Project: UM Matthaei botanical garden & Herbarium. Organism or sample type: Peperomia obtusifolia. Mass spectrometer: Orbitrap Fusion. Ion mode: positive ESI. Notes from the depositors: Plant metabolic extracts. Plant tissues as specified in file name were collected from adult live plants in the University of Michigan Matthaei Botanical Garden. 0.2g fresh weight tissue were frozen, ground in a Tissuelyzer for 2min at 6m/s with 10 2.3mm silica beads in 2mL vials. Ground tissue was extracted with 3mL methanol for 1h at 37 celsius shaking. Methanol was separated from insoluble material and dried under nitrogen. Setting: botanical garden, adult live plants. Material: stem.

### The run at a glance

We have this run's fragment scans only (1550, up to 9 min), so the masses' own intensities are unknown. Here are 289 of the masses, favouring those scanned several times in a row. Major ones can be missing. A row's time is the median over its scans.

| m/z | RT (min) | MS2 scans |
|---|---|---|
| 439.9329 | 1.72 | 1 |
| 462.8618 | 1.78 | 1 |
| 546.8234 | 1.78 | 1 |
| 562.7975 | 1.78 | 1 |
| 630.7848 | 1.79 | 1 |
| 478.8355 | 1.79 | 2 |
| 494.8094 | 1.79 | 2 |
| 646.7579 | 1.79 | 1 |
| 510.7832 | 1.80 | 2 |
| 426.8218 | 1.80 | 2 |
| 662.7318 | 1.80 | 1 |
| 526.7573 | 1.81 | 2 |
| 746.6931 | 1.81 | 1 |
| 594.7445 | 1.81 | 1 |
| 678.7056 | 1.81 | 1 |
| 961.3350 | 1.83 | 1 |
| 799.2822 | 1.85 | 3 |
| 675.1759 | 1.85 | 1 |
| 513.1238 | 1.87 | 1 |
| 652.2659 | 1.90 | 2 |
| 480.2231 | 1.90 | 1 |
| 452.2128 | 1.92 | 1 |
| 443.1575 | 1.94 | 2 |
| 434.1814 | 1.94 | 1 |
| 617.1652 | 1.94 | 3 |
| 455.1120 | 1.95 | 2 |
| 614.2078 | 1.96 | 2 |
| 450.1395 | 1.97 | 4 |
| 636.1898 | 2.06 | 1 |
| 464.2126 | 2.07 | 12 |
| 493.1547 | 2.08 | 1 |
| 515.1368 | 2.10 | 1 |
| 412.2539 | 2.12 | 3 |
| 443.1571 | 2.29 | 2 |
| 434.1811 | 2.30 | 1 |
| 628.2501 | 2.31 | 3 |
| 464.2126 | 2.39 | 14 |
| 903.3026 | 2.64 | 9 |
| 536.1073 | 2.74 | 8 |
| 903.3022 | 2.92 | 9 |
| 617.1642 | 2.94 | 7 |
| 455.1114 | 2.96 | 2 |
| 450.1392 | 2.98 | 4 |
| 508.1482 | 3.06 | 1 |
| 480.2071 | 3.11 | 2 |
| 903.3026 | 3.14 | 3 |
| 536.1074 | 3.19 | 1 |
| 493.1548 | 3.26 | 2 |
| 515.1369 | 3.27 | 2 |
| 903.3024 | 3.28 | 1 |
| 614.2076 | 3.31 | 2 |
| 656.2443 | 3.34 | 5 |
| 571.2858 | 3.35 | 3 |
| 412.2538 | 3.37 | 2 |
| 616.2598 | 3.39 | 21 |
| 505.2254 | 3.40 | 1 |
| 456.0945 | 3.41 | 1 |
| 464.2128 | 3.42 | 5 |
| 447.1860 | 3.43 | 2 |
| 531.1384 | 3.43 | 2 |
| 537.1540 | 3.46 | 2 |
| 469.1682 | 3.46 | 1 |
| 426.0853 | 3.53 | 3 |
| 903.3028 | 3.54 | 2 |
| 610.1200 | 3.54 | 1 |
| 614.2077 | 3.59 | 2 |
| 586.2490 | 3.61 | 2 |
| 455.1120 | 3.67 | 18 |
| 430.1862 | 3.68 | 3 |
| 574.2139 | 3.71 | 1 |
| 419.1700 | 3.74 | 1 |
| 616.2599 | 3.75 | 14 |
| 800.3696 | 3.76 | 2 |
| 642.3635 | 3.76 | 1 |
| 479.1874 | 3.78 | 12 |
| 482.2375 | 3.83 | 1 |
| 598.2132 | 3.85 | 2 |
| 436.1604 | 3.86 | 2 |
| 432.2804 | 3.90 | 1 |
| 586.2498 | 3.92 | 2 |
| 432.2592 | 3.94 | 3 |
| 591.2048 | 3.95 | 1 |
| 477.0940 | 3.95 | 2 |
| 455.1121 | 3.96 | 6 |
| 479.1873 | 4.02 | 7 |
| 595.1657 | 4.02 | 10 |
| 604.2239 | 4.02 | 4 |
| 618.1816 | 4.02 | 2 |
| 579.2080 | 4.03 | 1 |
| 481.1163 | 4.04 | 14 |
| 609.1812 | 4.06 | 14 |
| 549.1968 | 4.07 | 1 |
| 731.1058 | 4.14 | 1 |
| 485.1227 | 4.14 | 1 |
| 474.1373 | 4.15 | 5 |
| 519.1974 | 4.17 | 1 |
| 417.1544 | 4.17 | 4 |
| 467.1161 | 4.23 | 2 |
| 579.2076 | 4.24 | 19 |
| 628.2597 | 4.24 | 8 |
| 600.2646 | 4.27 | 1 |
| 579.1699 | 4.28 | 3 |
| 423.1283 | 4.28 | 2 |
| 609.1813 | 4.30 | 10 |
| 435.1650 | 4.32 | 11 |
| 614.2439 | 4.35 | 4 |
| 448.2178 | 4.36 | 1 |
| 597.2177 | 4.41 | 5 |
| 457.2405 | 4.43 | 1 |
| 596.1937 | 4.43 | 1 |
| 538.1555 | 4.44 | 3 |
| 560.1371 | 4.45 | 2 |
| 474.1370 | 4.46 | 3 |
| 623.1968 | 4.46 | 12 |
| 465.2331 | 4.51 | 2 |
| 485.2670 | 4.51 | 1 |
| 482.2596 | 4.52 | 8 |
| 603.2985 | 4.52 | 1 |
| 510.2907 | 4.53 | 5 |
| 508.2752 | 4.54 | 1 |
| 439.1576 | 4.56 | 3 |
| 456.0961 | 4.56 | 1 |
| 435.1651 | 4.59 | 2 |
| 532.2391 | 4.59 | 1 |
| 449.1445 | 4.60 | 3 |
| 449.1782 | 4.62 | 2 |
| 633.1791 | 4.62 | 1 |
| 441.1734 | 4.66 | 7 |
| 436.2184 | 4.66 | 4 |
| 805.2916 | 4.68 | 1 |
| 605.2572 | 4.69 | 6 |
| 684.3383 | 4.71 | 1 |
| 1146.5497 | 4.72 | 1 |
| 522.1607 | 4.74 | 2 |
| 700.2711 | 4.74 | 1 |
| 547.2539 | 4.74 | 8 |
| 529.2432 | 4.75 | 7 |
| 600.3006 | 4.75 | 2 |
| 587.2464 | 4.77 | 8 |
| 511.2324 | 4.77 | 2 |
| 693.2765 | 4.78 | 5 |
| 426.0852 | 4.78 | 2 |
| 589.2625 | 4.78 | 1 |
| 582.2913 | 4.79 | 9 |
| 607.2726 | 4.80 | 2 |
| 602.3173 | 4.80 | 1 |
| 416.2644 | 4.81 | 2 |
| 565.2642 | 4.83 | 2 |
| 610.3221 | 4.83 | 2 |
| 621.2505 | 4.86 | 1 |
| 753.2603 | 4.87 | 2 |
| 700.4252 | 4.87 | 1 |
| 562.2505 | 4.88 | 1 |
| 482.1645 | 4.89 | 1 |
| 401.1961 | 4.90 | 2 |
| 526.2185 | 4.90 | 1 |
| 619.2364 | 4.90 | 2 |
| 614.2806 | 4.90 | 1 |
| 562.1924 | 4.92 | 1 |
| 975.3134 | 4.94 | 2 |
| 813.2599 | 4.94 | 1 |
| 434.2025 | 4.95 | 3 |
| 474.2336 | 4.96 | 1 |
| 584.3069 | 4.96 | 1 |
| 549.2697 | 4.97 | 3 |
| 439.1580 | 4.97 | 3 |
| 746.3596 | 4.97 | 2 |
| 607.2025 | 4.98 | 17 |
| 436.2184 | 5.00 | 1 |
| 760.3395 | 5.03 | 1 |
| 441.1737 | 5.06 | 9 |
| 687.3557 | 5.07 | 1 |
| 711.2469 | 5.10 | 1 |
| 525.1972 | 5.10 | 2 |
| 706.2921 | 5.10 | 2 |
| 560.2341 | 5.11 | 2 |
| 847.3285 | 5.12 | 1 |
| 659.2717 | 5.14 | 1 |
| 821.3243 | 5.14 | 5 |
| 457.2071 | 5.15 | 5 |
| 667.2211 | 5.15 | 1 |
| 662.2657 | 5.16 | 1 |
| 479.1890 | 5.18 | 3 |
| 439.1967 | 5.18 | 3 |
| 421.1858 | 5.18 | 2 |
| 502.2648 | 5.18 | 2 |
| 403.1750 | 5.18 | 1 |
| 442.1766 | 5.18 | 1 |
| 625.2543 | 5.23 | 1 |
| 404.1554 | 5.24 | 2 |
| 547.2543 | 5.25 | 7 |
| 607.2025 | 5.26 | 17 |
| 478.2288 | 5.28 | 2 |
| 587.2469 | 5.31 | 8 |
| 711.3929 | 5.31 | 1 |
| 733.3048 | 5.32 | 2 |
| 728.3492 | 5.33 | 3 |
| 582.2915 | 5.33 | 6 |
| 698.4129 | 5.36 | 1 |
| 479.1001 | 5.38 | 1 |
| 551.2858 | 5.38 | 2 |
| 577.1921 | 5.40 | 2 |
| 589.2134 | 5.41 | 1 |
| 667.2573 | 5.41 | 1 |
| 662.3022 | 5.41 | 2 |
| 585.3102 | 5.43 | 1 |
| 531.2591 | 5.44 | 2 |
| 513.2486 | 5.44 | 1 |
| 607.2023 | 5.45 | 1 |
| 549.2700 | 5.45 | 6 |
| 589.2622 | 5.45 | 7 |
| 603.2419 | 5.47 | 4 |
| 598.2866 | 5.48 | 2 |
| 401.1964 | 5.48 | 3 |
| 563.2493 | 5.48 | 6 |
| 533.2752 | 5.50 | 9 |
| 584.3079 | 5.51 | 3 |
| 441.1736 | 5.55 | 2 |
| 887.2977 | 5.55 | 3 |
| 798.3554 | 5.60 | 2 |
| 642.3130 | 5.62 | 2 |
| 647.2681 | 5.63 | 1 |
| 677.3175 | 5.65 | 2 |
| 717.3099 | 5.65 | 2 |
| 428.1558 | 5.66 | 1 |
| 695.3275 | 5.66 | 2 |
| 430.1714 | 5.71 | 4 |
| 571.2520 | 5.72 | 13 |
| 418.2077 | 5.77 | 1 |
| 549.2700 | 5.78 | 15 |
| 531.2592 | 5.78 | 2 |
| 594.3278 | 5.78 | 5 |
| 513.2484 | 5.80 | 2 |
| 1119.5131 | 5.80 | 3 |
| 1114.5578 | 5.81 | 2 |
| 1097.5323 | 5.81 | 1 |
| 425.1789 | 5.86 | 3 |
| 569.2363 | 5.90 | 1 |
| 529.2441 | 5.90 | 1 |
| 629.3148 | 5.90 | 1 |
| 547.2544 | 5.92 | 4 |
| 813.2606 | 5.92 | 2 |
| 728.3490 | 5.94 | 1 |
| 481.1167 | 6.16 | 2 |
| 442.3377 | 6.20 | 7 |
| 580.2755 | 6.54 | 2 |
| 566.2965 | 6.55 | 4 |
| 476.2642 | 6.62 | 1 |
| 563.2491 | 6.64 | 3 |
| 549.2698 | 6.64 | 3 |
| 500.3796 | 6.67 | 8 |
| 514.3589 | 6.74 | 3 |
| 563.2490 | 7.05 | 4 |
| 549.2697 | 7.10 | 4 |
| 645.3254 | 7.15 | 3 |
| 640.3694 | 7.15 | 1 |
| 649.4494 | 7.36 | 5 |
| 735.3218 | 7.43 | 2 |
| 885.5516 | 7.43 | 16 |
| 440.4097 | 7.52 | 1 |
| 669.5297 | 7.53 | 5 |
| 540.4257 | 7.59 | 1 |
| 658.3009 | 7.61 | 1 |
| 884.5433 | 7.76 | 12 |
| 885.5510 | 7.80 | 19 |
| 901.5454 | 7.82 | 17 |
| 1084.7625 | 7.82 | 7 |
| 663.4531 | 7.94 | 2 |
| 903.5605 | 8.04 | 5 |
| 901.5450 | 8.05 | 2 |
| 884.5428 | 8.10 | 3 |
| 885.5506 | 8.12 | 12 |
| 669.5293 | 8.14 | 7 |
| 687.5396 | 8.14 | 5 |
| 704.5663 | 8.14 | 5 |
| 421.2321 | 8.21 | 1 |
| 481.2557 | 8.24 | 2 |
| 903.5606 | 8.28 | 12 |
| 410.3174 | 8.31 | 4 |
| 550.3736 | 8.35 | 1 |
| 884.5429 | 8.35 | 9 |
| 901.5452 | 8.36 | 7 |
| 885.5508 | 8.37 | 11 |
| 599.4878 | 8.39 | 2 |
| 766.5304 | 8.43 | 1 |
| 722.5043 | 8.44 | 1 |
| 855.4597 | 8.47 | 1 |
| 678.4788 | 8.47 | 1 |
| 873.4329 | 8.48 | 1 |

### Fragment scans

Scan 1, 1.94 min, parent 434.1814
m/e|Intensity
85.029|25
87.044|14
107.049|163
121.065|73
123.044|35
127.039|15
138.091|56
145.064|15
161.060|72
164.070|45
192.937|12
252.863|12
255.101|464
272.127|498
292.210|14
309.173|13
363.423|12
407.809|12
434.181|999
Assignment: Tentatively OCC1OC(Oc2ccc(CC3NCCc4cc(O)c(O)cc43)cc2)C(O)C(O)C1O or a related isomer (C22H27NO8, [M+H]+). Confidence 0.52.
Candidates for C22H27NO8 [M+H]+, with the chance of each: 0.44 OCC1OC(Oc2ccc(CC3NCCc4cc(O)c(O)cc43)cc2)C(O)C(O)C1O; 0.56 other
Annotated peaks: 85.029: C4H5O2+; 107.049: C7H7O+; 121.065: C8H9O+; 123.044: C7H7O2+; 138.091: C8H12NO+; 161.060: C10H9O2+; 164.070: C9H10NO2+; 255.101: C16H15O3+; 272.127: C16H18NO3+; 434.181: C22H28NO8+ precursor

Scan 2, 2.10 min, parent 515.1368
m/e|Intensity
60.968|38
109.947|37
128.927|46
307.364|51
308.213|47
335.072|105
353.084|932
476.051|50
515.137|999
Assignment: Tentatively 6-O-Vanilloylsucrose, COc1cc(C(=O)OCC2OC(OC3(CO)OC(CO)C(O)C3O)C(O)C(O)C2O)ccc1O or a related isomer (C20H28O14, [M+Na]+). Confidence 0.57.
Annotated peaks: 353.084: C14H18NaO9+; 515.137: C20H28NaO14+ precursor

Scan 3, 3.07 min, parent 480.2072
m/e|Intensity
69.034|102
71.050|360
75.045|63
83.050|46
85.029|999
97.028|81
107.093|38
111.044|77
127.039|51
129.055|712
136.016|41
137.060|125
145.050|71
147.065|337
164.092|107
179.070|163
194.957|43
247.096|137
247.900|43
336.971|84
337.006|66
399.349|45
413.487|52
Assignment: Putatively Verbasoside (C20H30O12, [M+NH4]+): CC1OC(OC2C(O)C(CO)OC(OCCc3ccc(O)c(O)c3)C2O)C(O)C(O)C1O No standard was run, so an isomer is possible.
Annotated peaks: 69.034: C4H5O+; 71.050: C4H7O+; 75.045: C3H7O2+; 83.050: C5H7O+; 85.029: C4H5O2+; 97.028: C5H5O2+; 111.044: C6H7O2+; 127.039: C6H7O3+; 129.055: C6H9O3+; 137.060: C8H9O2+; 145.050: C6H9O4+; 147.065: C6H11O4+; 179.070: C10H11O3+; 247.096: C14H15O4+

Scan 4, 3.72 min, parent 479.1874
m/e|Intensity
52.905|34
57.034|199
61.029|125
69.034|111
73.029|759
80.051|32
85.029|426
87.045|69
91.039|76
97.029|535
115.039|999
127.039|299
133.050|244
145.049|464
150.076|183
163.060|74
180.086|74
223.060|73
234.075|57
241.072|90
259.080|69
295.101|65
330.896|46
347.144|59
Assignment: C19H27NO12, seen as [M+NH4]+. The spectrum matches Thalictricoside, O=[N+]([O-])CCc1ccc(OC2OC(COC3OCC(O)C(O)C3O)C(O)C(O)C2O)cc1 (MSI level 2). A positional isomer or stereoisomer could give the same spectrum.
Annotated peaks: 57.034: C3H5O+; 61.029: C2H5O2+; 69.034: C4H5O+; 73.029: C3H5O2+; 85.029: C4H5O2+; 87.045: C4H7O2+; 91.039: C3H7O3+; 97.029: C5H5O2+; 115.039: C5H7O3+; 127.039: C6H7O3+; 133.050: C5H9O4+; 145.049: C6H9O4+; 150.076: C5H12NO4+; 163.060: C6H11O5+; 223.060: C11H11O5+; 241.072: C11H13O6+; 347.144: C14H23N2O8+

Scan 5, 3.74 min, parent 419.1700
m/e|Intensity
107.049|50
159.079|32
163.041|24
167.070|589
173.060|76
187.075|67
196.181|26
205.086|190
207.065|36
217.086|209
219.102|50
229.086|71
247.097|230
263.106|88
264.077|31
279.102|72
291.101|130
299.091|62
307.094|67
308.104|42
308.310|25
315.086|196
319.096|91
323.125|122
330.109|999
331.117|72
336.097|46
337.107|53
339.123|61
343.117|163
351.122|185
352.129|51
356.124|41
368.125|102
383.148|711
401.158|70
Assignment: [M+H]+ of C22H26O8; best candidate, uncertain: syringaresinol, COc1cc(C2OCC3C(c4cc(OC)c(O)c(OC)c4)OCC23)cc(OC)c1O. Confidence 0.66.
Candidates for C22H26O8 [M+H]+, with the chance of each: 0.66 syringaresinol, COc1cc(C2OCC3C(c4cc(OC)c(O)c(OC)c4)OCC23)cc(OC)c1O; 0.34 other
Annotated peaks: 107.049: C7H7O+; 167.070: C9H11O3+; 173.060: C11H9O2+; 187.075: C12H11O2+; 205.086: C12H13O3+; 217.086: C13H13O3+; 219.102: C13H15O3+; 229.086: C14H13O3+; 247.097: C14H15O4+; 291.101: C19H15O3+; 299.091: C17H15O5+; 315.086: C17H15O6+; 319.096: C20H15O4+; 330.109: C18H18O6+•; 331.117: C18H19O6+ (loss of C4H8O2); 337.107: C20H17O5+; 339.123: C20H19O5+; 343.117: C19H19O6+ (loss of C3H8O2); 351.122: C21H19O5+; 368.125: C21H20O6+•; 383.148: C22H23O6+ (loss of 2 H2O); 401.158: C22H25O7+ (loss of H2O)

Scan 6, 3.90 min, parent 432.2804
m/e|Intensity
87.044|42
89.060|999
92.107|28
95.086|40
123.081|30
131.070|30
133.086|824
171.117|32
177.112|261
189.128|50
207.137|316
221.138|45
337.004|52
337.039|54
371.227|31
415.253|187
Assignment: Likely Nonaethylene glycol, OCCOCCOCCOCCOCCOCCOCCOCCOCCO (C18H38O10, [M+NH4]+). Confidence 0.86.
Candidates for C18H38O10 [M+NH4]+, with the chance of each: 0.86 Nonaethylene glycol, OCCOCCOCCOCCOCCOCCOCCOCCOCCO; 0.14 other
Annotated peaks: 87.044: C4H7O2+; 89.060: C4H9O2+; 95.086: C7H11+; 133.086: C6H13O3+; 177.112: C8H17O4+; 189.128: C13H17O+; 207.137: C13H19O2+; 221.138: C10H21O5+; 415.253: C18H39O10+ (loss of NH3)

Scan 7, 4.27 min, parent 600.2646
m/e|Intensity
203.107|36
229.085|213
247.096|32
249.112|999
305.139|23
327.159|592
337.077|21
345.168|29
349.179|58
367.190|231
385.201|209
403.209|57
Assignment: [M+NH4]+ of C28H38O13; probably Lyoniresinol 9'-glucoside, COc1cc(C2c3c(cc(OC)c(O)c3OC)CC(CO)C2COC2OC(CO)C(O)C(O)C2O)cc(OC)c1O or a near isomer. Confidence 0.88. Class: Lignan glycosides.
Annotated peaks: 229.085: C14H13O3+; 249.112: C14H17O4+; 327.159: C20H23O4+; 385.201: C23H29O5+

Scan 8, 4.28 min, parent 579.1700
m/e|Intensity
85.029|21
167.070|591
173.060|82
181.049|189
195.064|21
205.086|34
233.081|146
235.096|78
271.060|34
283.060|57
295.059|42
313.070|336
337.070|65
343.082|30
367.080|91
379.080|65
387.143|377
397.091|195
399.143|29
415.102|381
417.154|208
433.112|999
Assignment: [M+H]+ of C27H30O14. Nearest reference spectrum Vitexin-2''-O-rhamnoside, CC1OC(OC2C(c3c(O)cc(O)c4c(=O)cc(-c5ccc(O)cc5)oc34)OC(CO)C(O)C2O)C(O)C(O)C1O; the fit is partial, so an isomer is as likely.
Annotated peaks: 167.070: C9H11O3+; 173.060: C11H9O2+; 181.049: C9H9O4+; 233.081: C13H13O4+; 271.060: C15H11O5+; 283.060: C16H11O5+; 295.059: C17H11O5+; 313.070: C17H13O6+; 337.070: C19H13O6+; 343.082: C18H15O7+; 367.080: C20H15O7+; 387.143: C21H23O7+; 397.091: C21H17O8+; 415.102: C21H19O9+; 417.154: C22H25O8+; 433.112: C21H21O10+

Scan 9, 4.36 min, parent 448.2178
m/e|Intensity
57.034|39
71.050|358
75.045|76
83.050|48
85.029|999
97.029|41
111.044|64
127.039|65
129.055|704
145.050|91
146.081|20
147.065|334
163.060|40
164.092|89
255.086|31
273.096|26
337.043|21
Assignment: Tentatively CC1OC(OC2C(O)C(CO)OC(OCCc3ccccc3)C2O)C(O)C(O)C1O or a related isomer (C20H30O10, [M+NH4]+). Confidence 0.52. Class: Organooxygen compounds.
Annotated peaks: 71.050: C4H7O+; 75.045: C3H7O2+; 83.050: C5H7O+; 85.029: C4H5O2+; 97.029: C5H5O2+; 111.044: C6H7O2+; 127.039: C6H7O3+; 129.055: C6H9O3+; 145.050: C6H9O4+; 147.065: C6H11O4+; 163.060: C6H11O5+; 164.092: C6H14NO4+

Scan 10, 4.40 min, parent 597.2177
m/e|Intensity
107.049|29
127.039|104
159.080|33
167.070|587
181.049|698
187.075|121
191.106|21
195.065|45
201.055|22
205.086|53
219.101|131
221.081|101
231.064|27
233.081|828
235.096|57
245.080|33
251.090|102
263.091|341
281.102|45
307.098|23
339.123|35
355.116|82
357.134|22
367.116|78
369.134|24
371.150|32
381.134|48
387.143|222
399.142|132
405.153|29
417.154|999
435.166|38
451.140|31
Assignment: Tentatively COc1cc(C(=O)C2COC(c3cc(OC)c(OC4OC(CO)C(O)C(O)C4O)c(OC)c3)C2CO)cc(OC)c1O or a related isomer (C28H36O14, [M+H]+). Confidence 0.52. Class: Lignan glycosides.
Annotated peaks: 127.039: C6H7O3+; 167.070: C9H11O3+; 181.049: C9H9O4+; 187.075: C12H11O2+; 195.065: C10H11O4+; 205.086: C12H13O3+; 219.101: C13H15O3+; 221.081: C12H13O4+; 233.081: C13H13O4+; 235.096: C13H15O4+; 263.091: C14H15O5+; 281.102: C14H17O6+; 355.116: C20H19O6+; 387.143: C21H23O7+; 399.142: C22H23O7+; 417.154: C22H25O8+

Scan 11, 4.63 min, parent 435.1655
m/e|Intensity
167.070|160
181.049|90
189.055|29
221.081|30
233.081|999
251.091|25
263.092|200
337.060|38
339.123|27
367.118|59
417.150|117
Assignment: [M+H]+ of C22H26O9; best candidate, uncertain: Ciwujiatone, COc1cc(C(=O)C2COC(c3cc(OC)c(O)c(OC)c3)C2CO)cc(OC)c1O. Confidence 0.65.
Candidates for C22H26O9 [M+H]+, with the chance of each: 0.65 Ciwujiatone, COc1cc(C(=O)C2COC(c3cc(OC)c(O)c(OC)c3)C2CO)cc(OC)c1O; 0.35 other
Annotated peaks: 167.070: C9H11O3+; 181.049: C9H9O4+; 233.081: C13H13O4+; 263.092: C14H15O5+; 367.118: C21H19O6+

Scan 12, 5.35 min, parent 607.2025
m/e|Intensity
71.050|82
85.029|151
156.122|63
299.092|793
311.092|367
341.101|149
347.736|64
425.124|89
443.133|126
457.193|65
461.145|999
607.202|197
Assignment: [M+H]+ of C29H34O14; probably embinin, COc1ccc(-c2cc(=O)c3c(O)c(C4OC(CO)C(O)C(O)C4OC4OC(C)C(O)C(O)C4O)c(OC)cc3o2)cc1 or a near isomer. Confidence 0.80.
Annotated peaks: 71.050: C4H7O+; 85.029: C4H5O2+; 299.092: C17H15O5+; 311.092: C18H15O5+; 341.101: C19H17O6+; 425.124: C23H21O8+; 443.133: C23H23O9+; 461.145: C23H25O10+; 607.202: C29H35O14+ precursor

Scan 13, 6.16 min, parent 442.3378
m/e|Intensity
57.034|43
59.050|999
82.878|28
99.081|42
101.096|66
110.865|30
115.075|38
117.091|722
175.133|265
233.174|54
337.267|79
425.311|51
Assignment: Likely PPG (7), CC(O)COC(C)COC(C)COC(C)COC(C)COC(C)COC(C)CO (C21H44O8, [M+NH4]+). Confidence 0.86.
Candidates for C21H44O8 [M+NH4]+, with the chance of each: 0.86 PPG (7), CC(O)COC(C)COC(C)COC(C)COC(C)COC(C)COC(C)CO; 0.03 CC(O)COCC(C)OCC(C)OCC(C)OCC(C)OCC(C)OCC(C)O; 0.11 other
Annotated peaks: 57.034: C3H5O+; 59.050: C3H7O+; 99.081: C6H11O+; 101.096: C6H13O+; 117.091: C6H13O2+; 175.133: C9H19O3+; 425.311: C21H45O8+ (loss of NH3)

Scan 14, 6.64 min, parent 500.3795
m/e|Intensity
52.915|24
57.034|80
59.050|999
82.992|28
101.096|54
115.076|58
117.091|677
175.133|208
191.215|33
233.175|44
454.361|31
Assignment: Likely PPG (8), CC(O)COC(C)COC(C)COC(C)COC(C)COC(C)COC(C)COC(C)CO (C24H50O9, [M+NH4]+). Confidence 0.72. Class: Organooxygen compounds.
Candidates for C24H50O9 [M+NH4]+, with the chance of each: 0.72 PPG (8), CC(O)COC(C)COC(C)COC(C)COC(C)COC(C)COC(C)COC(C)CO; 0.06 CC(O)COC(C)COC(C)COC(C)COCC(C)OCC(C)OCC(C)OCC(C)O; 0.22 other
Annotated peaks: 57.034: C3H5O+; 59.050: C3H7O+; 101.096: C6H13O+; 115.076: C6H11O2+; 117.091: C6H13O2+; 175.133: C9H19O3+; 233.175: C12H25O4+

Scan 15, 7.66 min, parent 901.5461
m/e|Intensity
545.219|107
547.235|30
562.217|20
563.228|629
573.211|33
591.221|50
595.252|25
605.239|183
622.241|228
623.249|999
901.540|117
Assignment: Tentatively C=CC1=C(C)C2=NC1=CC1=NC(=C(CC)C1=CO)C=c1[nH]c3c(c1C)C(=O)C(O)(C(=O)OC)C=3C1=NC(=C2)C(C)C1CCC(=O)OCC=C(C)CCCC(C)CCCC(C)CCCC(C)C or a related isomer (C55H72N4O7, [M+H]+). Confidence 0.51.
Annotated peaks: 545.219: C33H29N4O4+; 563.228: C33H31N4O5+; 605.239: C35H33N4O6+; 622.241: C35H34N4O7+•; 623.249: C35H35N4O7+; 901.540: C55H73N4O7+ precursor

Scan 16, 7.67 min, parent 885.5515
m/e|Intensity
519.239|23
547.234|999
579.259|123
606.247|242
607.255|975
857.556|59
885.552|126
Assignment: Tentatively Pheophytin-b, C=Cc1c(C)c2cc3nc(c4c5[nH]c(cc6nc(cc1[nH]2)C(C=O)=C6CC)c(C)c5C(=O)C4C(=O)OC)C(CCC(=O)OCC=C(C)CCCC(C)CCCC(C)CCCC(C)C)C3C or a related isomer (C55H72N4O6, [M+H]+). Confidence 0.67. Class: Tetrapyrroles and derivatives.
Annotated peaks: 547.234: C33H31N4O4+; 579.259: C34H35N4O5+; 606.247: C35H34N4O6+•; 607.255: C35H35N4O6+; 857.556: C54H73N4O5+ (loss of CO); 885.552: C55H73N4O6+ precursor

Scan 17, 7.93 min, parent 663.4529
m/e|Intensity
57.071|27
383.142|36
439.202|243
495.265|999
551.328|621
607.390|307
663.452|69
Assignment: Putatively Tris(2,4-di-tert-butylphenyl)phosphate (C42H63O4P, [M+H]+): CC(C)(C)c1ccc(OP(=O)(Oc2ccc(C(C)(C)C)cc2C(C)(C)C)Oc2ccc(C(C)(C)C)cc2C(C)(C)C)c(C(C)(C)C)c1.
Annotated peaks: 383.142: C22H24O4P+; 439.202: C26H32O4P+; 495.265: C30H40O4P+; 551.328: C34H48O4P+; 607.390: C38H56O4P+ (loss of C4H8); 663.452: C42H64O4P+ precursor

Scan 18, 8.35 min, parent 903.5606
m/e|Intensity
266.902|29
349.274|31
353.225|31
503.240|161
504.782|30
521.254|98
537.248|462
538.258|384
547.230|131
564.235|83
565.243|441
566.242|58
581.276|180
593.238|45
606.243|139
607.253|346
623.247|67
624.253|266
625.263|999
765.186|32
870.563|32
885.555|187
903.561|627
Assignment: Tentatively C=Cc1c(C)c2cc3nc(c4c5nc(cc6[nH]c(cc1[nH]2)c(C)c6CC)C(C)=C5C(=O)OC4(O)C(=O)OC)C(CCC(=O)OCC=C(C)CCCC(C)CCCC(C)CCCC(C)C)C3C or a related isomer (C55H74N4O7, [M+H]+). Confidence 0.62.
Annotated peaks: 503.240: C29H33N3O5+•; 537.248: C32H33N4O4+; 547.230: C30H33N3O7+•; 565.243: C33H33N4O5+; 581.276: C34H37N4O5+; 593.238: C34H33N4O6+; 607.253: C35H35N4O6+; 625.263: C35H37N4O7+; 885.555: C55H73N4O6+ (loss of H2O); 903.561: C55H75N4O7+ precursor

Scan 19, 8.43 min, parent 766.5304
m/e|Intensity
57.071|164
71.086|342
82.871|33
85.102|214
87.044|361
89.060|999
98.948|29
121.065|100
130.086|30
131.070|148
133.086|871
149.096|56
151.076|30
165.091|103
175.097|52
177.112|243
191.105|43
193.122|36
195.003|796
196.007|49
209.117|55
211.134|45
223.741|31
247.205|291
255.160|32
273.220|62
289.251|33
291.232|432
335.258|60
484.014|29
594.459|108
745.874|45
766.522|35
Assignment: Tentatively CCCCCCCCCc1ccc(OCCOCCOCCOCCOCCOCCOCCOCCOCCOCCOCCOCCO)cc1 or a related isomer (C39H72O13, [M+NH4]+). Confidence 0.52.
Candidates for C39H72O13 [M+NH4]+, with the chance of each: 0.33 CCCCCCCCCc1ccc(OCCOCCOCCOCCOCCOCCOCCOCCOCCOCCOCCOCCO)cc1; 0.04 CCCCCCC(C)(C)c1ccc(OCCOCCOCCOCCOCCOCCOCCOCCOCCOCCOCCOCCO)cc1; 0.63 other
Annotated peaks: 57.071: C4H9+; 71.086: C5H11+; 85.102: C6H13+; 87.044: C4H7O2+; 89.060: C4H9O2+; 121.065: C8H9O+; 131.070: C6H11O3+; 133.086: C6H13O3+; 149.096: C10H13O+; 165.091: C10H13O2+; 175.097: C8H15O4+; 177.112: C8H17O4+; 209.117: C12H17O3+; 211.134: C12H19O3+; 247.205: C17H27O+; 291.232: C19H31O2+; 335.258: C21H35O3+; 594.459: C31H64NO9+

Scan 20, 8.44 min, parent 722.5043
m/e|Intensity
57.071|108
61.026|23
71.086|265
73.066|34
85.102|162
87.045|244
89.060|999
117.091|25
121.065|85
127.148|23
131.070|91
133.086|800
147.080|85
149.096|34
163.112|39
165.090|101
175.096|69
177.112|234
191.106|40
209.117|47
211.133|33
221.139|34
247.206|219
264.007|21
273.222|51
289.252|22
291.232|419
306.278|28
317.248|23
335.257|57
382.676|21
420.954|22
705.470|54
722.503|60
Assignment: Tentatively CCCCCCCCCc1ccc(OCCOCCOCCOCCOCCOCCOCCOCCOCCOCCOCCO)cc1 or a related isomer (C37H68O12, [M+NH4]+). Confidence 0.53. Class: Phenol ethers.
Candidates for C37H68O12 [M+NH4]+, with the chance of each: 0.37 CCCCCCCCCc1ccc(OCCOCCOCCOCCOCCOCCOCCOCCOCCOCCOCCO)cc1; 0.11 CCCCCCC(C)(C)c1ccc(OCCOCCOCCOCCOCCOCCOCCOCCOCCOCCOCCO)cc1; 0.06 CCC(C)CCC(CC)c1ccc(OCCOCCOCCOCCOCCOCCOCCOCCOCCOCCOCCO)cc1; 0.46 other
Annotated peaks: 57.071: C4H9+; 71.086: C5H11+; 85.102: C6H13+; 87.045: C4H7O2+; 89.060: C4H9O2+; 121.065: C8H9O+; 131.070: C6H11O3+; 133.086: C6H13O3+; 147.080: C10H11O+; 165.090: C10H13O2+; 175.096: C8H15O4+; 177.112: C8H17O4+; 191.106: C12H15O2+; 209.117: C12H17O3+; 247.206: C17H27O+; 273.222: C19H29O+; 291.232: C19H31O2+; 335.257: C21H35O3+; 722.503: C37H72NO12+ precursor

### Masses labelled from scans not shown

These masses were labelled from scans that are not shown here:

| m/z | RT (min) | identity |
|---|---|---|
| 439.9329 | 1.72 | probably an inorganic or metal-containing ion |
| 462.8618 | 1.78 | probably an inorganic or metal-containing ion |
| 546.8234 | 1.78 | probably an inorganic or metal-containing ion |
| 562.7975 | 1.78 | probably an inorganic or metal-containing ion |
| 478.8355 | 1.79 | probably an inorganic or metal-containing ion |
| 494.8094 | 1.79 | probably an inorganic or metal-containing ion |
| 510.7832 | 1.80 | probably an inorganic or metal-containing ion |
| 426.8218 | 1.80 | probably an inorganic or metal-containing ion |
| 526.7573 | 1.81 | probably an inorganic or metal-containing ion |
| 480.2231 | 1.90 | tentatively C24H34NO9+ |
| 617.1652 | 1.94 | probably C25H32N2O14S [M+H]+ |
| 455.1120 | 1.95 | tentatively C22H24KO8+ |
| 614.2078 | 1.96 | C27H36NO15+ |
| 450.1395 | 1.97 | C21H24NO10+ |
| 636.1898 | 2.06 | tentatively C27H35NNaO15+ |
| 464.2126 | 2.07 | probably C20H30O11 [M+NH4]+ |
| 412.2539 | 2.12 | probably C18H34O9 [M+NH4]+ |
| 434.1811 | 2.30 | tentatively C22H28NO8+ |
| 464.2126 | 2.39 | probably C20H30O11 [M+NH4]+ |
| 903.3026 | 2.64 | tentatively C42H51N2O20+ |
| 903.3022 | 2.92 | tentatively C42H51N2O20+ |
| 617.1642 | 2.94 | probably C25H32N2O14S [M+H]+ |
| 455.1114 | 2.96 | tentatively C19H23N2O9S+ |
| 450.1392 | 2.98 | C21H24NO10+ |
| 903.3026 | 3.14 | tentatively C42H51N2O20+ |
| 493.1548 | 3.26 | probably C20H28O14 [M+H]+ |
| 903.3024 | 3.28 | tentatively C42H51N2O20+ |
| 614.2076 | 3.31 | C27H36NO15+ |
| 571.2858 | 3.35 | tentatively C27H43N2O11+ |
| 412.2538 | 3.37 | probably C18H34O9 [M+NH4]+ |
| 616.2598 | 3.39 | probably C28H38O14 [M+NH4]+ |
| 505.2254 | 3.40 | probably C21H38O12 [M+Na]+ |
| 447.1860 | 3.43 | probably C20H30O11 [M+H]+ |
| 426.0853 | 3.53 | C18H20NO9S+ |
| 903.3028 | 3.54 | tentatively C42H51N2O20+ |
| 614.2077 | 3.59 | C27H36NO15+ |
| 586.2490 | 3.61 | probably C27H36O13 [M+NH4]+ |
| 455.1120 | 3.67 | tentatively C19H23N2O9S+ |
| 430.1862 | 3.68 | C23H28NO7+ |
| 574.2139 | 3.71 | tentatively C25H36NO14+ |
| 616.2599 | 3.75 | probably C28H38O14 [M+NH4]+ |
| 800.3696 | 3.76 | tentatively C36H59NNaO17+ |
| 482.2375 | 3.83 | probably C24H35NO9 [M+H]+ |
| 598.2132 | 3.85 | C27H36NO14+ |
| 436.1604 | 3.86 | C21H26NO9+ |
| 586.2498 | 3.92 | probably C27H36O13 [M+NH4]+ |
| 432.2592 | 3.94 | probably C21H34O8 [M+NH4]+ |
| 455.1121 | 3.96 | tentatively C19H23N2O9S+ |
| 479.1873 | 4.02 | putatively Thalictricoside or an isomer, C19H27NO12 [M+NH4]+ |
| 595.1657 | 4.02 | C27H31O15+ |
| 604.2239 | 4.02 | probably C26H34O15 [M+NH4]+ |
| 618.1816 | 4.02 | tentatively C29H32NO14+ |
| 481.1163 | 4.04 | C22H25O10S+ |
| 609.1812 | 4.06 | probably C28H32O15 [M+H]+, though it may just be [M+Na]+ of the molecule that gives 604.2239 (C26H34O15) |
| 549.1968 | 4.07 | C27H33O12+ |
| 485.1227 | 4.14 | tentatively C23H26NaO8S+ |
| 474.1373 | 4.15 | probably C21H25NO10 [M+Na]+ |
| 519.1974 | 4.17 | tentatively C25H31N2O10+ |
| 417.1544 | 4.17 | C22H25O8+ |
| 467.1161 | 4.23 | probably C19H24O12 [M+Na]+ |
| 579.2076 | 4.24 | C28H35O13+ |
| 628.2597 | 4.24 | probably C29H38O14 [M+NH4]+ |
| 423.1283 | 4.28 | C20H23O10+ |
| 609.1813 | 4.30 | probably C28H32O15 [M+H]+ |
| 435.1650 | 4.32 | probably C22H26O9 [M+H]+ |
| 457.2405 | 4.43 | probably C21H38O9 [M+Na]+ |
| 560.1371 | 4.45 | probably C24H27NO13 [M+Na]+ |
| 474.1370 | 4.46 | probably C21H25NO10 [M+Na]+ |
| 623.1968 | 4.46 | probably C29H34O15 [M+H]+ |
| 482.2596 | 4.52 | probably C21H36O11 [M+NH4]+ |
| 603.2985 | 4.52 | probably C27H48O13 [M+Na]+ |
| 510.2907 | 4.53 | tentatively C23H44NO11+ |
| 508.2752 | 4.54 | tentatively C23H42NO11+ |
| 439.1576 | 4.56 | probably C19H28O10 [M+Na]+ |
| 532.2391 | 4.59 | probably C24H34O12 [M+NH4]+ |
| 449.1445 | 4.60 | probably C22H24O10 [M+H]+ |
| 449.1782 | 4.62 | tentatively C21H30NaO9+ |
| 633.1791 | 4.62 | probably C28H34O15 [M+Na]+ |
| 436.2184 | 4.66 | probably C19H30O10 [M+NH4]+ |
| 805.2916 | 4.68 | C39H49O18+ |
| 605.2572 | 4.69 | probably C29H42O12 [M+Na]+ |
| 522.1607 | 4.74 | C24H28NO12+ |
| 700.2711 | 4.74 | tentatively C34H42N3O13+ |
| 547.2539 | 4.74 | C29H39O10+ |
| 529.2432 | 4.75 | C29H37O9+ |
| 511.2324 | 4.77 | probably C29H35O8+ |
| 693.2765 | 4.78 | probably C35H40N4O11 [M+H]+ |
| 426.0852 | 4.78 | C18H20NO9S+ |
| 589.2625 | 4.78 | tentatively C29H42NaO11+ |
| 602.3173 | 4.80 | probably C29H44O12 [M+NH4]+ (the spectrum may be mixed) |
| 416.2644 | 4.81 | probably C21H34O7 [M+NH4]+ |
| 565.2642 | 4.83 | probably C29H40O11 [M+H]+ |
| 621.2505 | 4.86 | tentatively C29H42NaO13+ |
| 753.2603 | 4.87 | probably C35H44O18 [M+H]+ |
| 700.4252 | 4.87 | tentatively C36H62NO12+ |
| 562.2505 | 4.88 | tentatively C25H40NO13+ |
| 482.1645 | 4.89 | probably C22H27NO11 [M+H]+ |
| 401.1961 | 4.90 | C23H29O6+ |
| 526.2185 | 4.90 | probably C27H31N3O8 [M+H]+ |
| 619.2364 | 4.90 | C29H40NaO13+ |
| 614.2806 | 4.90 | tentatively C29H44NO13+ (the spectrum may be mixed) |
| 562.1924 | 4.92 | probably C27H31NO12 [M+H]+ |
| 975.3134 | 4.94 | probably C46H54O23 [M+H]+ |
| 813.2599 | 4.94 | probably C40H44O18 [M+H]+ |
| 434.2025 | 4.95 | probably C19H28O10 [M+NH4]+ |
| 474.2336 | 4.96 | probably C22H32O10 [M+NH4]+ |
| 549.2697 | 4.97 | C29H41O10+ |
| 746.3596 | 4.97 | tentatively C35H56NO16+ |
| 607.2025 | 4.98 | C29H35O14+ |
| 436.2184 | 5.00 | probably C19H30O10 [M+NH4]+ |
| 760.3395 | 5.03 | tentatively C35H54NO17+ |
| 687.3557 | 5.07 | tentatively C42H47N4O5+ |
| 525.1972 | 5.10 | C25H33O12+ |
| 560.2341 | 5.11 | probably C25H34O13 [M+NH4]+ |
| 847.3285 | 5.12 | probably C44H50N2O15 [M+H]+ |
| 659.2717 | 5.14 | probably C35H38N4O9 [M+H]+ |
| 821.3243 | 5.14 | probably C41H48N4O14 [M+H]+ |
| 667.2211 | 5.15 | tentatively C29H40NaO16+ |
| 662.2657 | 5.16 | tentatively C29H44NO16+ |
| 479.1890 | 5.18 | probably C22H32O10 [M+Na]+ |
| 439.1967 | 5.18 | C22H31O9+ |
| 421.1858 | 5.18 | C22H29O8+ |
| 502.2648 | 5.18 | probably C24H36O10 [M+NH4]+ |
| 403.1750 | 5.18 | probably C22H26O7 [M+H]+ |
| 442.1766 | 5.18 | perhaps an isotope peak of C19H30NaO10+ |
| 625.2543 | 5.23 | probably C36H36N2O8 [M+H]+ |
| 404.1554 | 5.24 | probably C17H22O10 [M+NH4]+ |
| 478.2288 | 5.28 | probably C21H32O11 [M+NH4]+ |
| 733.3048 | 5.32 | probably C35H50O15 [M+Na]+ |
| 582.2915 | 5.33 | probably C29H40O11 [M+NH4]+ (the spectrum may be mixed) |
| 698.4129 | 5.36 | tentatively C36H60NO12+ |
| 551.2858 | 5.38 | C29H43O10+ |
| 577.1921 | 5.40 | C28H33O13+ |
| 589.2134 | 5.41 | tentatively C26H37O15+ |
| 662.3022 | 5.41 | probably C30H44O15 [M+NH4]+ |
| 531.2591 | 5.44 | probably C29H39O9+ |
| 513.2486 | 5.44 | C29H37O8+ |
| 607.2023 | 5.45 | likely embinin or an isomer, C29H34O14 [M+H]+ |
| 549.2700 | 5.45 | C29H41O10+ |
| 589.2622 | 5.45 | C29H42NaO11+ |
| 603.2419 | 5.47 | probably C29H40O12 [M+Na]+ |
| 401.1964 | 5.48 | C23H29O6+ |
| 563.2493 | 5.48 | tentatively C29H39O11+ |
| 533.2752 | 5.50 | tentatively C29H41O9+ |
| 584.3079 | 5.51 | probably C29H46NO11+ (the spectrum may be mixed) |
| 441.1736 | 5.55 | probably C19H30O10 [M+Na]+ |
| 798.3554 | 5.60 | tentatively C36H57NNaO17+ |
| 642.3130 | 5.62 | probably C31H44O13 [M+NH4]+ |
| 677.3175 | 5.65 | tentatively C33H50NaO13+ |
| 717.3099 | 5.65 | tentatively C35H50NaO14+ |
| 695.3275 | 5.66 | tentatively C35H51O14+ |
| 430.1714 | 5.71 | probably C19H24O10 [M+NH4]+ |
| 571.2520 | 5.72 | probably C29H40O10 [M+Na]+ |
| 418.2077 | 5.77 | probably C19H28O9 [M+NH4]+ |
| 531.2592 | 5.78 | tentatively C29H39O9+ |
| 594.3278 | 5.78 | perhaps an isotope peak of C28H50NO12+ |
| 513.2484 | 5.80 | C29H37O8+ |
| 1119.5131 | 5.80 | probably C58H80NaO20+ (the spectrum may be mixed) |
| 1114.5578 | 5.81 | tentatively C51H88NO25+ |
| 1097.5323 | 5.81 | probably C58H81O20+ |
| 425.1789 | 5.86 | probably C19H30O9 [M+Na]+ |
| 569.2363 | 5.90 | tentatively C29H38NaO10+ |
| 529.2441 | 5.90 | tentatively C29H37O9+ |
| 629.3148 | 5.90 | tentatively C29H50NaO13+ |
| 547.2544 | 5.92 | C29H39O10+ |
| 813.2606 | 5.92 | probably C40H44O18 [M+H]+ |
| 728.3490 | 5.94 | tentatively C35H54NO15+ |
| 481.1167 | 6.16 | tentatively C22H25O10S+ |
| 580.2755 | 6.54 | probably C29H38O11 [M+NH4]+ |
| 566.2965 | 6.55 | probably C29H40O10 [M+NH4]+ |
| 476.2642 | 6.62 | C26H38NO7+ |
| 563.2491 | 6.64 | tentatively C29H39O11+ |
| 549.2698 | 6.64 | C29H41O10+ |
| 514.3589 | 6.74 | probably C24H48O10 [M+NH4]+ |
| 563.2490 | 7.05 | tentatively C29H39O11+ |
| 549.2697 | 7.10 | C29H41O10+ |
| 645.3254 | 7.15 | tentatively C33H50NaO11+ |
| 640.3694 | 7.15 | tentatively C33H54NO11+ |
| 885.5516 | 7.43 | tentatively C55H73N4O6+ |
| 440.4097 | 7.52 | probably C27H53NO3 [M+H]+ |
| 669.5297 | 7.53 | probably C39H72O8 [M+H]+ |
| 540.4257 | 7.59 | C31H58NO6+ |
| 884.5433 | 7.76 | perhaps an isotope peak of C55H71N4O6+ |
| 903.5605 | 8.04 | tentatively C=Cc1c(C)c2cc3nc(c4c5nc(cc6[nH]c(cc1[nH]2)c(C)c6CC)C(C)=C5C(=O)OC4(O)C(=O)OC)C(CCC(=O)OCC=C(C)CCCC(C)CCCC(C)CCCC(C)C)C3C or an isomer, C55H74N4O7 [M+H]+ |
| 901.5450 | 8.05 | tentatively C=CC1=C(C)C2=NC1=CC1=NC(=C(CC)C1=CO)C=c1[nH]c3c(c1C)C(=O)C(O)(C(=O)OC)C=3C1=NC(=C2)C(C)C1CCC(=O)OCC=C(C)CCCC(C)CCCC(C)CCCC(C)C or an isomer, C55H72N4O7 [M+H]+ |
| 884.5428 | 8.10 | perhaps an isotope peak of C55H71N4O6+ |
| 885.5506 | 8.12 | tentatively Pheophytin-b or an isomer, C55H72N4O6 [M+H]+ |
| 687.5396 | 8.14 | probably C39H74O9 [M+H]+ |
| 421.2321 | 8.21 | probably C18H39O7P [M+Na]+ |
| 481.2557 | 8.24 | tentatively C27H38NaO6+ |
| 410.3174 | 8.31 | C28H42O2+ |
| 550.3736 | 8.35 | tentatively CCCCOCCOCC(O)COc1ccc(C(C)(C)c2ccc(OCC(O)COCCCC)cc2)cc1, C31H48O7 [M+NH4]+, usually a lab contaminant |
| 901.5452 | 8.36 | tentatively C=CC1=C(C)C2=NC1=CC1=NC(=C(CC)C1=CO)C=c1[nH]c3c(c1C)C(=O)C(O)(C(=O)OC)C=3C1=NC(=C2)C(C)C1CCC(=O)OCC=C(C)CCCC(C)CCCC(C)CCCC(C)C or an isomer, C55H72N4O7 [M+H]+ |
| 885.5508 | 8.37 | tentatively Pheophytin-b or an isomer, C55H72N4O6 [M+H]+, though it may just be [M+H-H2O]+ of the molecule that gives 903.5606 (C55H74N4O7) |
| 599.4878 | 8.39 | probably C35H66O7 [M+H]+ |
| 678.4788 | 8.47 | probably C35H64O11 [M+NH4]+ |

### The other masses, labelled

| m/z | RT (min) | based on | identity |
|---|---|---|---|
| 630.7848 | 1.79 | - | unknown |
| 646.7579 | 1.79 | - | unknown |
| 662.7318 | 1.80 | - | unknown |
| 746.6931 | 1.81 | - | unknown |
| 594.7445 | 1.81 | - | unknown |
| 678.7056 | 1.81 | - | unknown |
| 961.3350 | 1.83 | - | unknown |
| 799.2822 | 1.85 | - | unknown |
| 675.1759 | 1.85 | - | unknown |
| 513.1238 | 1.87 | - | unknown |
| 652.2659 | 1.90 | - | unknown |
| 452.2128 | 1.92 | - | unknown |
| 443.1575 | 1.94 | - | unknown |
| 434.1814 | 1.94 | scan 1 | tentatively OCC1OC(Oc2ccc(CC3NCCc4cc(O)c(O)cc43)cc2)C(O)C(O)C1O or an isomer, C22H27NO8 [M+H]+ |
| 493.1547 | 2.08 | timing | probably [M+H]+ of the molecule that gives 515.1368 (tentatively 6-O-Vanilloylsucrose or an isomer) |
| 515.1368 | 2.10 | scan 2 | tentatively 6-O-Vanilloylsucrose or an isomer, C20H28O14 [M+Na]+ |
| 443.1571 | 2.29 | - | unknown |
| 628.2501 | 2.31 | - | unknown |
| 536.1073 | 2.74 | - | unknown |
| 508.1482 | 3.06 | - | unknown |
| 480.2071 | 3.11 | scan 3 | putatively Verbasoside or an isomer, C20H30O12 [M+NH4]+ |
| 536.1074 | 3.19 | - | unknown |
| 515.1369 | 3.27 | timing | probably [M+Na]+ of the molecule that gives 493.1548 (C20H28O14) |
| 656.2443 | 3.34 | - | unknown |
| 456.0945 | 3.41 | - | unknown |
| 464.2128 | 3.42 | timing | probably [M+NH4]+ of the molecule that gives 447.1860 (C20H30O11) |
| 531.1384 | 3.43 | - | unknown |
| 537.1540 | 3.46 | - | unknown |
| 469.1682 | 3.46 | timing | probably [M+Na]+ of the molecule that gives 447.1860 (C20H30O11) |
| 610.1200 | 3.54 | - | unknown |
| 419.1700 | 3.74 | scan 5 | tentatively syringaresinol, C22H26O8 [M+H]+ |
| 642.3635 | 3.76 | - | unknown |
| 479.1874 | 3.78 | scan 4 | putatively Thalictricoside or an isomer, C19H27NO12 [M+NH4]+ |
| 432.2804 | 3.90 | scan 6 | likely Nonaethylene glycol, C18H38O10 [M+NH4]+, usually a lab contaminant |
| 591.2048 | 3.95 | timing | probably [M+Na]+ of the molecule that gives 586.2498 (C27H36O13) |
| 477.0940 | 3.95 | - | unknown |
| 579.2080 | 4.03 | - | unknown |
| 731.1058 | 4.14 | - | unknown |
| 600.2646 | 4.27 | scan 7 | likely Lyoniresinol 9'-glucoside or an isomer, C28H38O13 [M+NH4]+ |
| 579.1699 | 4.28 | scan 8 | tentatively Vitexin-2''-O-rhamnoside or an isomer, C27H30O14 [M+H]+ |
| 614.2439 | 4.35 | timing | probably [M+NH4]+ of the molecule that gives 597.2177 (C28H36O14) |
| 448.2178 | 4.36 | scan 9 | tentatively CC1OC(OC2C(O)C(CO)OC(OCCc3ccccc3)C2O)C(O)C(O)C1O or an isomer, C20H30O10 [M+NH4]+ |
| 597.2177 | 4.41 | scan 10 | tentatively COc1cc(C(=O)C2COC(c3cc(OC)c(OC4OC(CO)C(O)C(O)C4O)c(OC)c3)C2CO)cc(OC)c1O or an isomer, C28H36O14 [M+H]+ |
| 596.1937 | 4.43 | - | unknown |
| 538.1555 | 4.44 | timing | probably [M+H]+ of the molecule that gives 560.1371 (C24H27NO13) |
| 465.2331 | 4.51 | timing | probably [M+H]+ of the molecule that gives 482.2596 (C21H36O11) |
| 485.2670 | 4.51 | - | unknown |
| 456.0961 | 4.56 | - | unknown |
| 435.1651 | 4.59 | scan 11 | tentatively Ciwujiatone, C22H26O9 [M+H]+ |
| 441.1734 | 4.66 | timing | probably [M+Na]+ of the molecule that gives 436.2184 (C19H30O10) |
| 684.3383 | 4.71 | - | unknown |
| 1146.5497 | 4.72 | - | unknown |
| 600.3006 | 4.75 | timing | probably [M+NH4]+ of the molecule that gives 605.2572 (C29H42O12) |
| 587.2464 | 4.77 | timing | probably [M+Na]+ of the molecule that gives 565.2642 (C29H40O11) |
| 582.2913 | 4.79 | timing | probably [M+NH4]+ of the molecule that gives 565.2642 (C29H40O11) |
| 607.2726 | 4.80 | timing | probably [M+Na]+ of the molecule that gives 602.3173 (C29H44O12) |
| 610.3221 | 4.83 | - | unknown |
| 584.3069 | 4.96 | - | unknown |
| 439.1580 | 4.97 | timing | probably [M+Na]+ of the molecule that gives 434.2025 (C19H28O10) |
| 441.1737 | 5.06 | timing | probably [M+Na]+ of the molecule that gives 436.2184 (C19H30O10) |
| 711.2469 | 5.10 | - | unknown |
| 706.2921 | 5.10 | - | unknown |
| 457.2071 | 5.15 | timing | probably [M+H]+ of the molecule that gives 479.1890 (C22H32O10) |
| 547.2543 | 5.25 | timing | probably [M+H-H2O]+ of the molecule that gives 582.2915 (C29H40O11) |
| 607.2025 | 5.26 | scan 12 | likely embinin or an isomer, C29H34O14 [M+H]+ |
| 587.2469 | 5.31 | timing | probably [M+Na]+ of the molecule that gives 582.2915 (C29H40O11) |
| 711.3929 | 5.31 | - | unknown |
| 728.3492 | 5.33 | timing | probably [M+NH4]+ of the molecule that gives 733.3048 (C35H50O15) |
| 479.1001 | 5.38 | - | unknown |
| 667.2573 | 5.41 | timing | probably [M+Na]+ of the molecule that gives 662.3022 (C30H44O15) |
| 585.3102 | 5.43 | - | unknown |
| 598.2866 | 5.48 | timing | probably [M+NH4]+ of the molecule that gives 603.2419 (C29H40O12) |
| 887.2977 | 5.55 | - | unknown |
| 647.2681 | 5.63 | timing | probably [M+Na]+ of the molecule that gives 642.3130 (C31H44O13) |
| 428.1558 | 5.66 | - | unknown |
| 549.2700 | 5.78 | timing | probably [M+H]+ of the molecule that gives 571.2520 (C29H40O10) |
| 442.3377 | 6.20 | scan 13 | likely PPG (7), C21H44O8 [M+NH4]+, usually a lab contaminant |
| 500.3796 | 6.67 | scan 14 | likely PPG (8), C24H50O9 [M+NH4]+, usually a lab contaminant |
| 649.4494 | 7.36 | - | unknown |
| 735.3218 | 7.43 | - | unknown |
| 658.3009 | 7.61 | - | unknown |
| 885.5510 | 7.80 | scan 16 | tentatively Pheophytin-b or an isomer, C55H72N4O6 [M+H]+ |
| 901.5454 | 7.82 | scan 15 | tentatively C=CC1=C(C)C2=NC1=CC1=NC(=C(CC)C1=CO)C=c1[nH]c3c(c1C)C(=O)C(O)(C(=O)OC)C=3C1=NC(=C2)C(C)C1CCC(=O)OCC=C(C)CCCC(C)CCCC(C)CCCC(C)C or an isomer, C55H72N4O7 [M+H]+ |
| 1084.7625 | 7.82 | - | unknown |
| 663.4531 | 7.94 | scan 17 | putatively Tris(2,4-di-tert-butylphenyl)phosphate, C42H63O4P [M+H]+, usually a lab contaminant |
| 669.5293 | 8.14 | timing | probably [M+H-H2O]+ of the molecule that gives 687.5396 (C39H74O9) |
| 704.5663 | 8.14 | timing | probably [M+NH4]+ of the molecule that gives 687.5396 (C39H74O9) |
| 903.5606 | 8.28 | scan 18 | tentatively C=Cc1c(C)c2cc3nc(c4c5nc(cc6[nH]c(cc1[nH]2)c(C)c6CC)C(C)=C5C(=O)OC4(O)C(=O)OC)C(CCC(=O)OCC=C(C)CCCC(C)CCCC(C)CCCC(C)C)C3C or an isomer, C55H74N4O7 [M+H]+ |
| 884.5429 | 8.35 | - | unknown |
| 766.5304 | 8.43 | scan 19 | tentatively CCCCCCCCCc1ccc(OCCOCCOCCOCCOCCOCCOCCOCCOCCOCCOCCOCCO)cc1 or an isomer, C39H72O13 [M+NH4]+, usually a lab contaminant |
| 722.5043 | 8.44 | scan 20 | tentatively CCCCCCCCCc1ccc(OCCOCCOCCOCCOCCOCCOCCOCCOCCOCCOCCO)cc1 or an isomer, C37H68O12 [M+NH4]+, usually a lab contaminant |
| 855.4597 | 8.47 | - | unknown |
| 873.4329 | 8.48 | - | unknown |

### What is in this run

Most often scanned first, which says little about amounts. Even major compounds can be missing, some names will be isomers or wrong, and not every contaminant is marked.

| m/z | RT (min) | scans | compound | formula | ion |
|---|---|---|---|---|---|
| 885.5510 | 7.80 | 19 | tentatively Pheophytin-b or an isomer | C55H72N4O6 | [M+H]+ |
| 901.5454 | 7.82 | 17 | tentatively C=CC1=C(C)C2=NC1=CC1=NC(=C(CC)C1=CO)C=c1[nH]c3c(c1C)C(=O)C(O)(C(=O)OC)C=3C1=NC(=C2)C(C)C1CCC(=O)OCC=C(C)CCCC(C)CCCC(C)CCCC(C)C or an isomer | C55H72N4O7 | [M+H]+ |
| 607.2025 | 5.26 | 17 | likely embinin or an isomer | C29H34O14 | [M+H]+ |
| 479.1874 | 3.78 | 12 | putatively Thalictricoside or an isomer | C19H27NO12 | [M+NH4]+ |
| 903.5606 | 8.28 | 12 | tentatively C=Cc1c(C)c2cc3nc(c4c5nc(cc6[nH]c(cc1[nH]2)c(C)c6CC)C(C)=C5C(=O)OC4(O)C(=O)OC)C(CCC(=O)OCC=C(C)CCCC(C)CCCC(C)CCCC(C)C)C3C or an isomer | C55H74N4O7 | [M+H]+ |
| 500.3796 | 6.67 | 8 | likely PPG (8), usually a lab contaminant | C24H50O9 | [M+NH4]+ |
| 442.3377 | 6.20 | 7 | likely PPG (7), usually a lab contaminant | C21H44O8 | [M+NH4]+ |
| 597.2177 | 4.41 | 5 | tentatively COc1cc(C(=O)C2COC(c3cc(OC)c(OC4OC(CO)C(O)C(O)C4O)c(OC)c3)C2CO)cc(OC)c1O or an isomer | C28H36O14 | [M+H]+ |
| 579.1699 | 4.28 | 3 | tentatively Vitexin-2''-O-rhamnoside or an isomer | C27H30O14 | [M+H]+ |
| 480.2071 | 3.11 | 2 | putatively Verbasoside or an isomer | C20H30O12 | [M+NH4]+ |
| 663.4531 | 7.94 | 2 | putatively Tris(2,4-di-tert-butylphenyl)phosphate, usually a lab contaminant | C42H63O4P | [M+H]+ |
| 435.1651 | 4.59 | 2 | tentatively Ciwujiatone | C22H26O9 | [M+H]+ |
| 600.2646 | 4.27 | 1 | likely Lyoniresinol 9'-glucoside or an isomer | C28H38O13 | [M+NH4]+ |
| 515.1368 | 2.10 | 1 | tentatively 6-O-Vanilloylsucrose or an isomer | C20H28O14 | [M+Na]+ |
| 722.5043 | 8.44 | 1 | tentatively CCCCCCCCCc1ccc(OCCOCCOCCOCCOCCOCCOCCOCCOCCOCCOCCO)cc1 or an isomer, usually a lab contaminant | C37H68O12 | [M+NH4]+ |
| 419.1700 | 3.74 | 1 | tentatively syringaresinol | C22H26O8 | [M+H]+ |
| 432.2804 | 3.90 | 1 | likely Nonaethylene glycol, usually a lab contaminant | C18H38O10 | [M+NH4]+ |
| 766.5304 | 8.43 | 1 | tentatively CCCCCCCCCc1ccc(OCCOCCOCCOCCOCCOCCOCCOCCOCCOCCOCCOCCO)cc1 or an isomer, usually a lab contaminant | C39H72O13 | [M+NH4]+ |
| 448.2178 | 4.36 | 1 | tentatively CC1OC(OC2C(O)C(CO)OC(OCCc3ccccc3)C2O)C(O)C(O)C1O or an isomer | C20H30O10 | [M+NH4]+ |
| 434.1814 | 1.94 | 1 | tentatively OCC1OC(Oc2ccc(CC3NCCc4cc(O)c(O)cc43)cc2)C(O)C(O)C1O or an isomer | C22H27NO8 | [M+H]+ |
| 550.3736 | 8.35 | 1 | tentatively CCCCOCCOCC(O)COc1ccc(C(C)(C)c2ccc(OCC(O)COCCCC)cc2)cc1, usually a lab contaminant | C31H48O7 | [M+NH4]+ |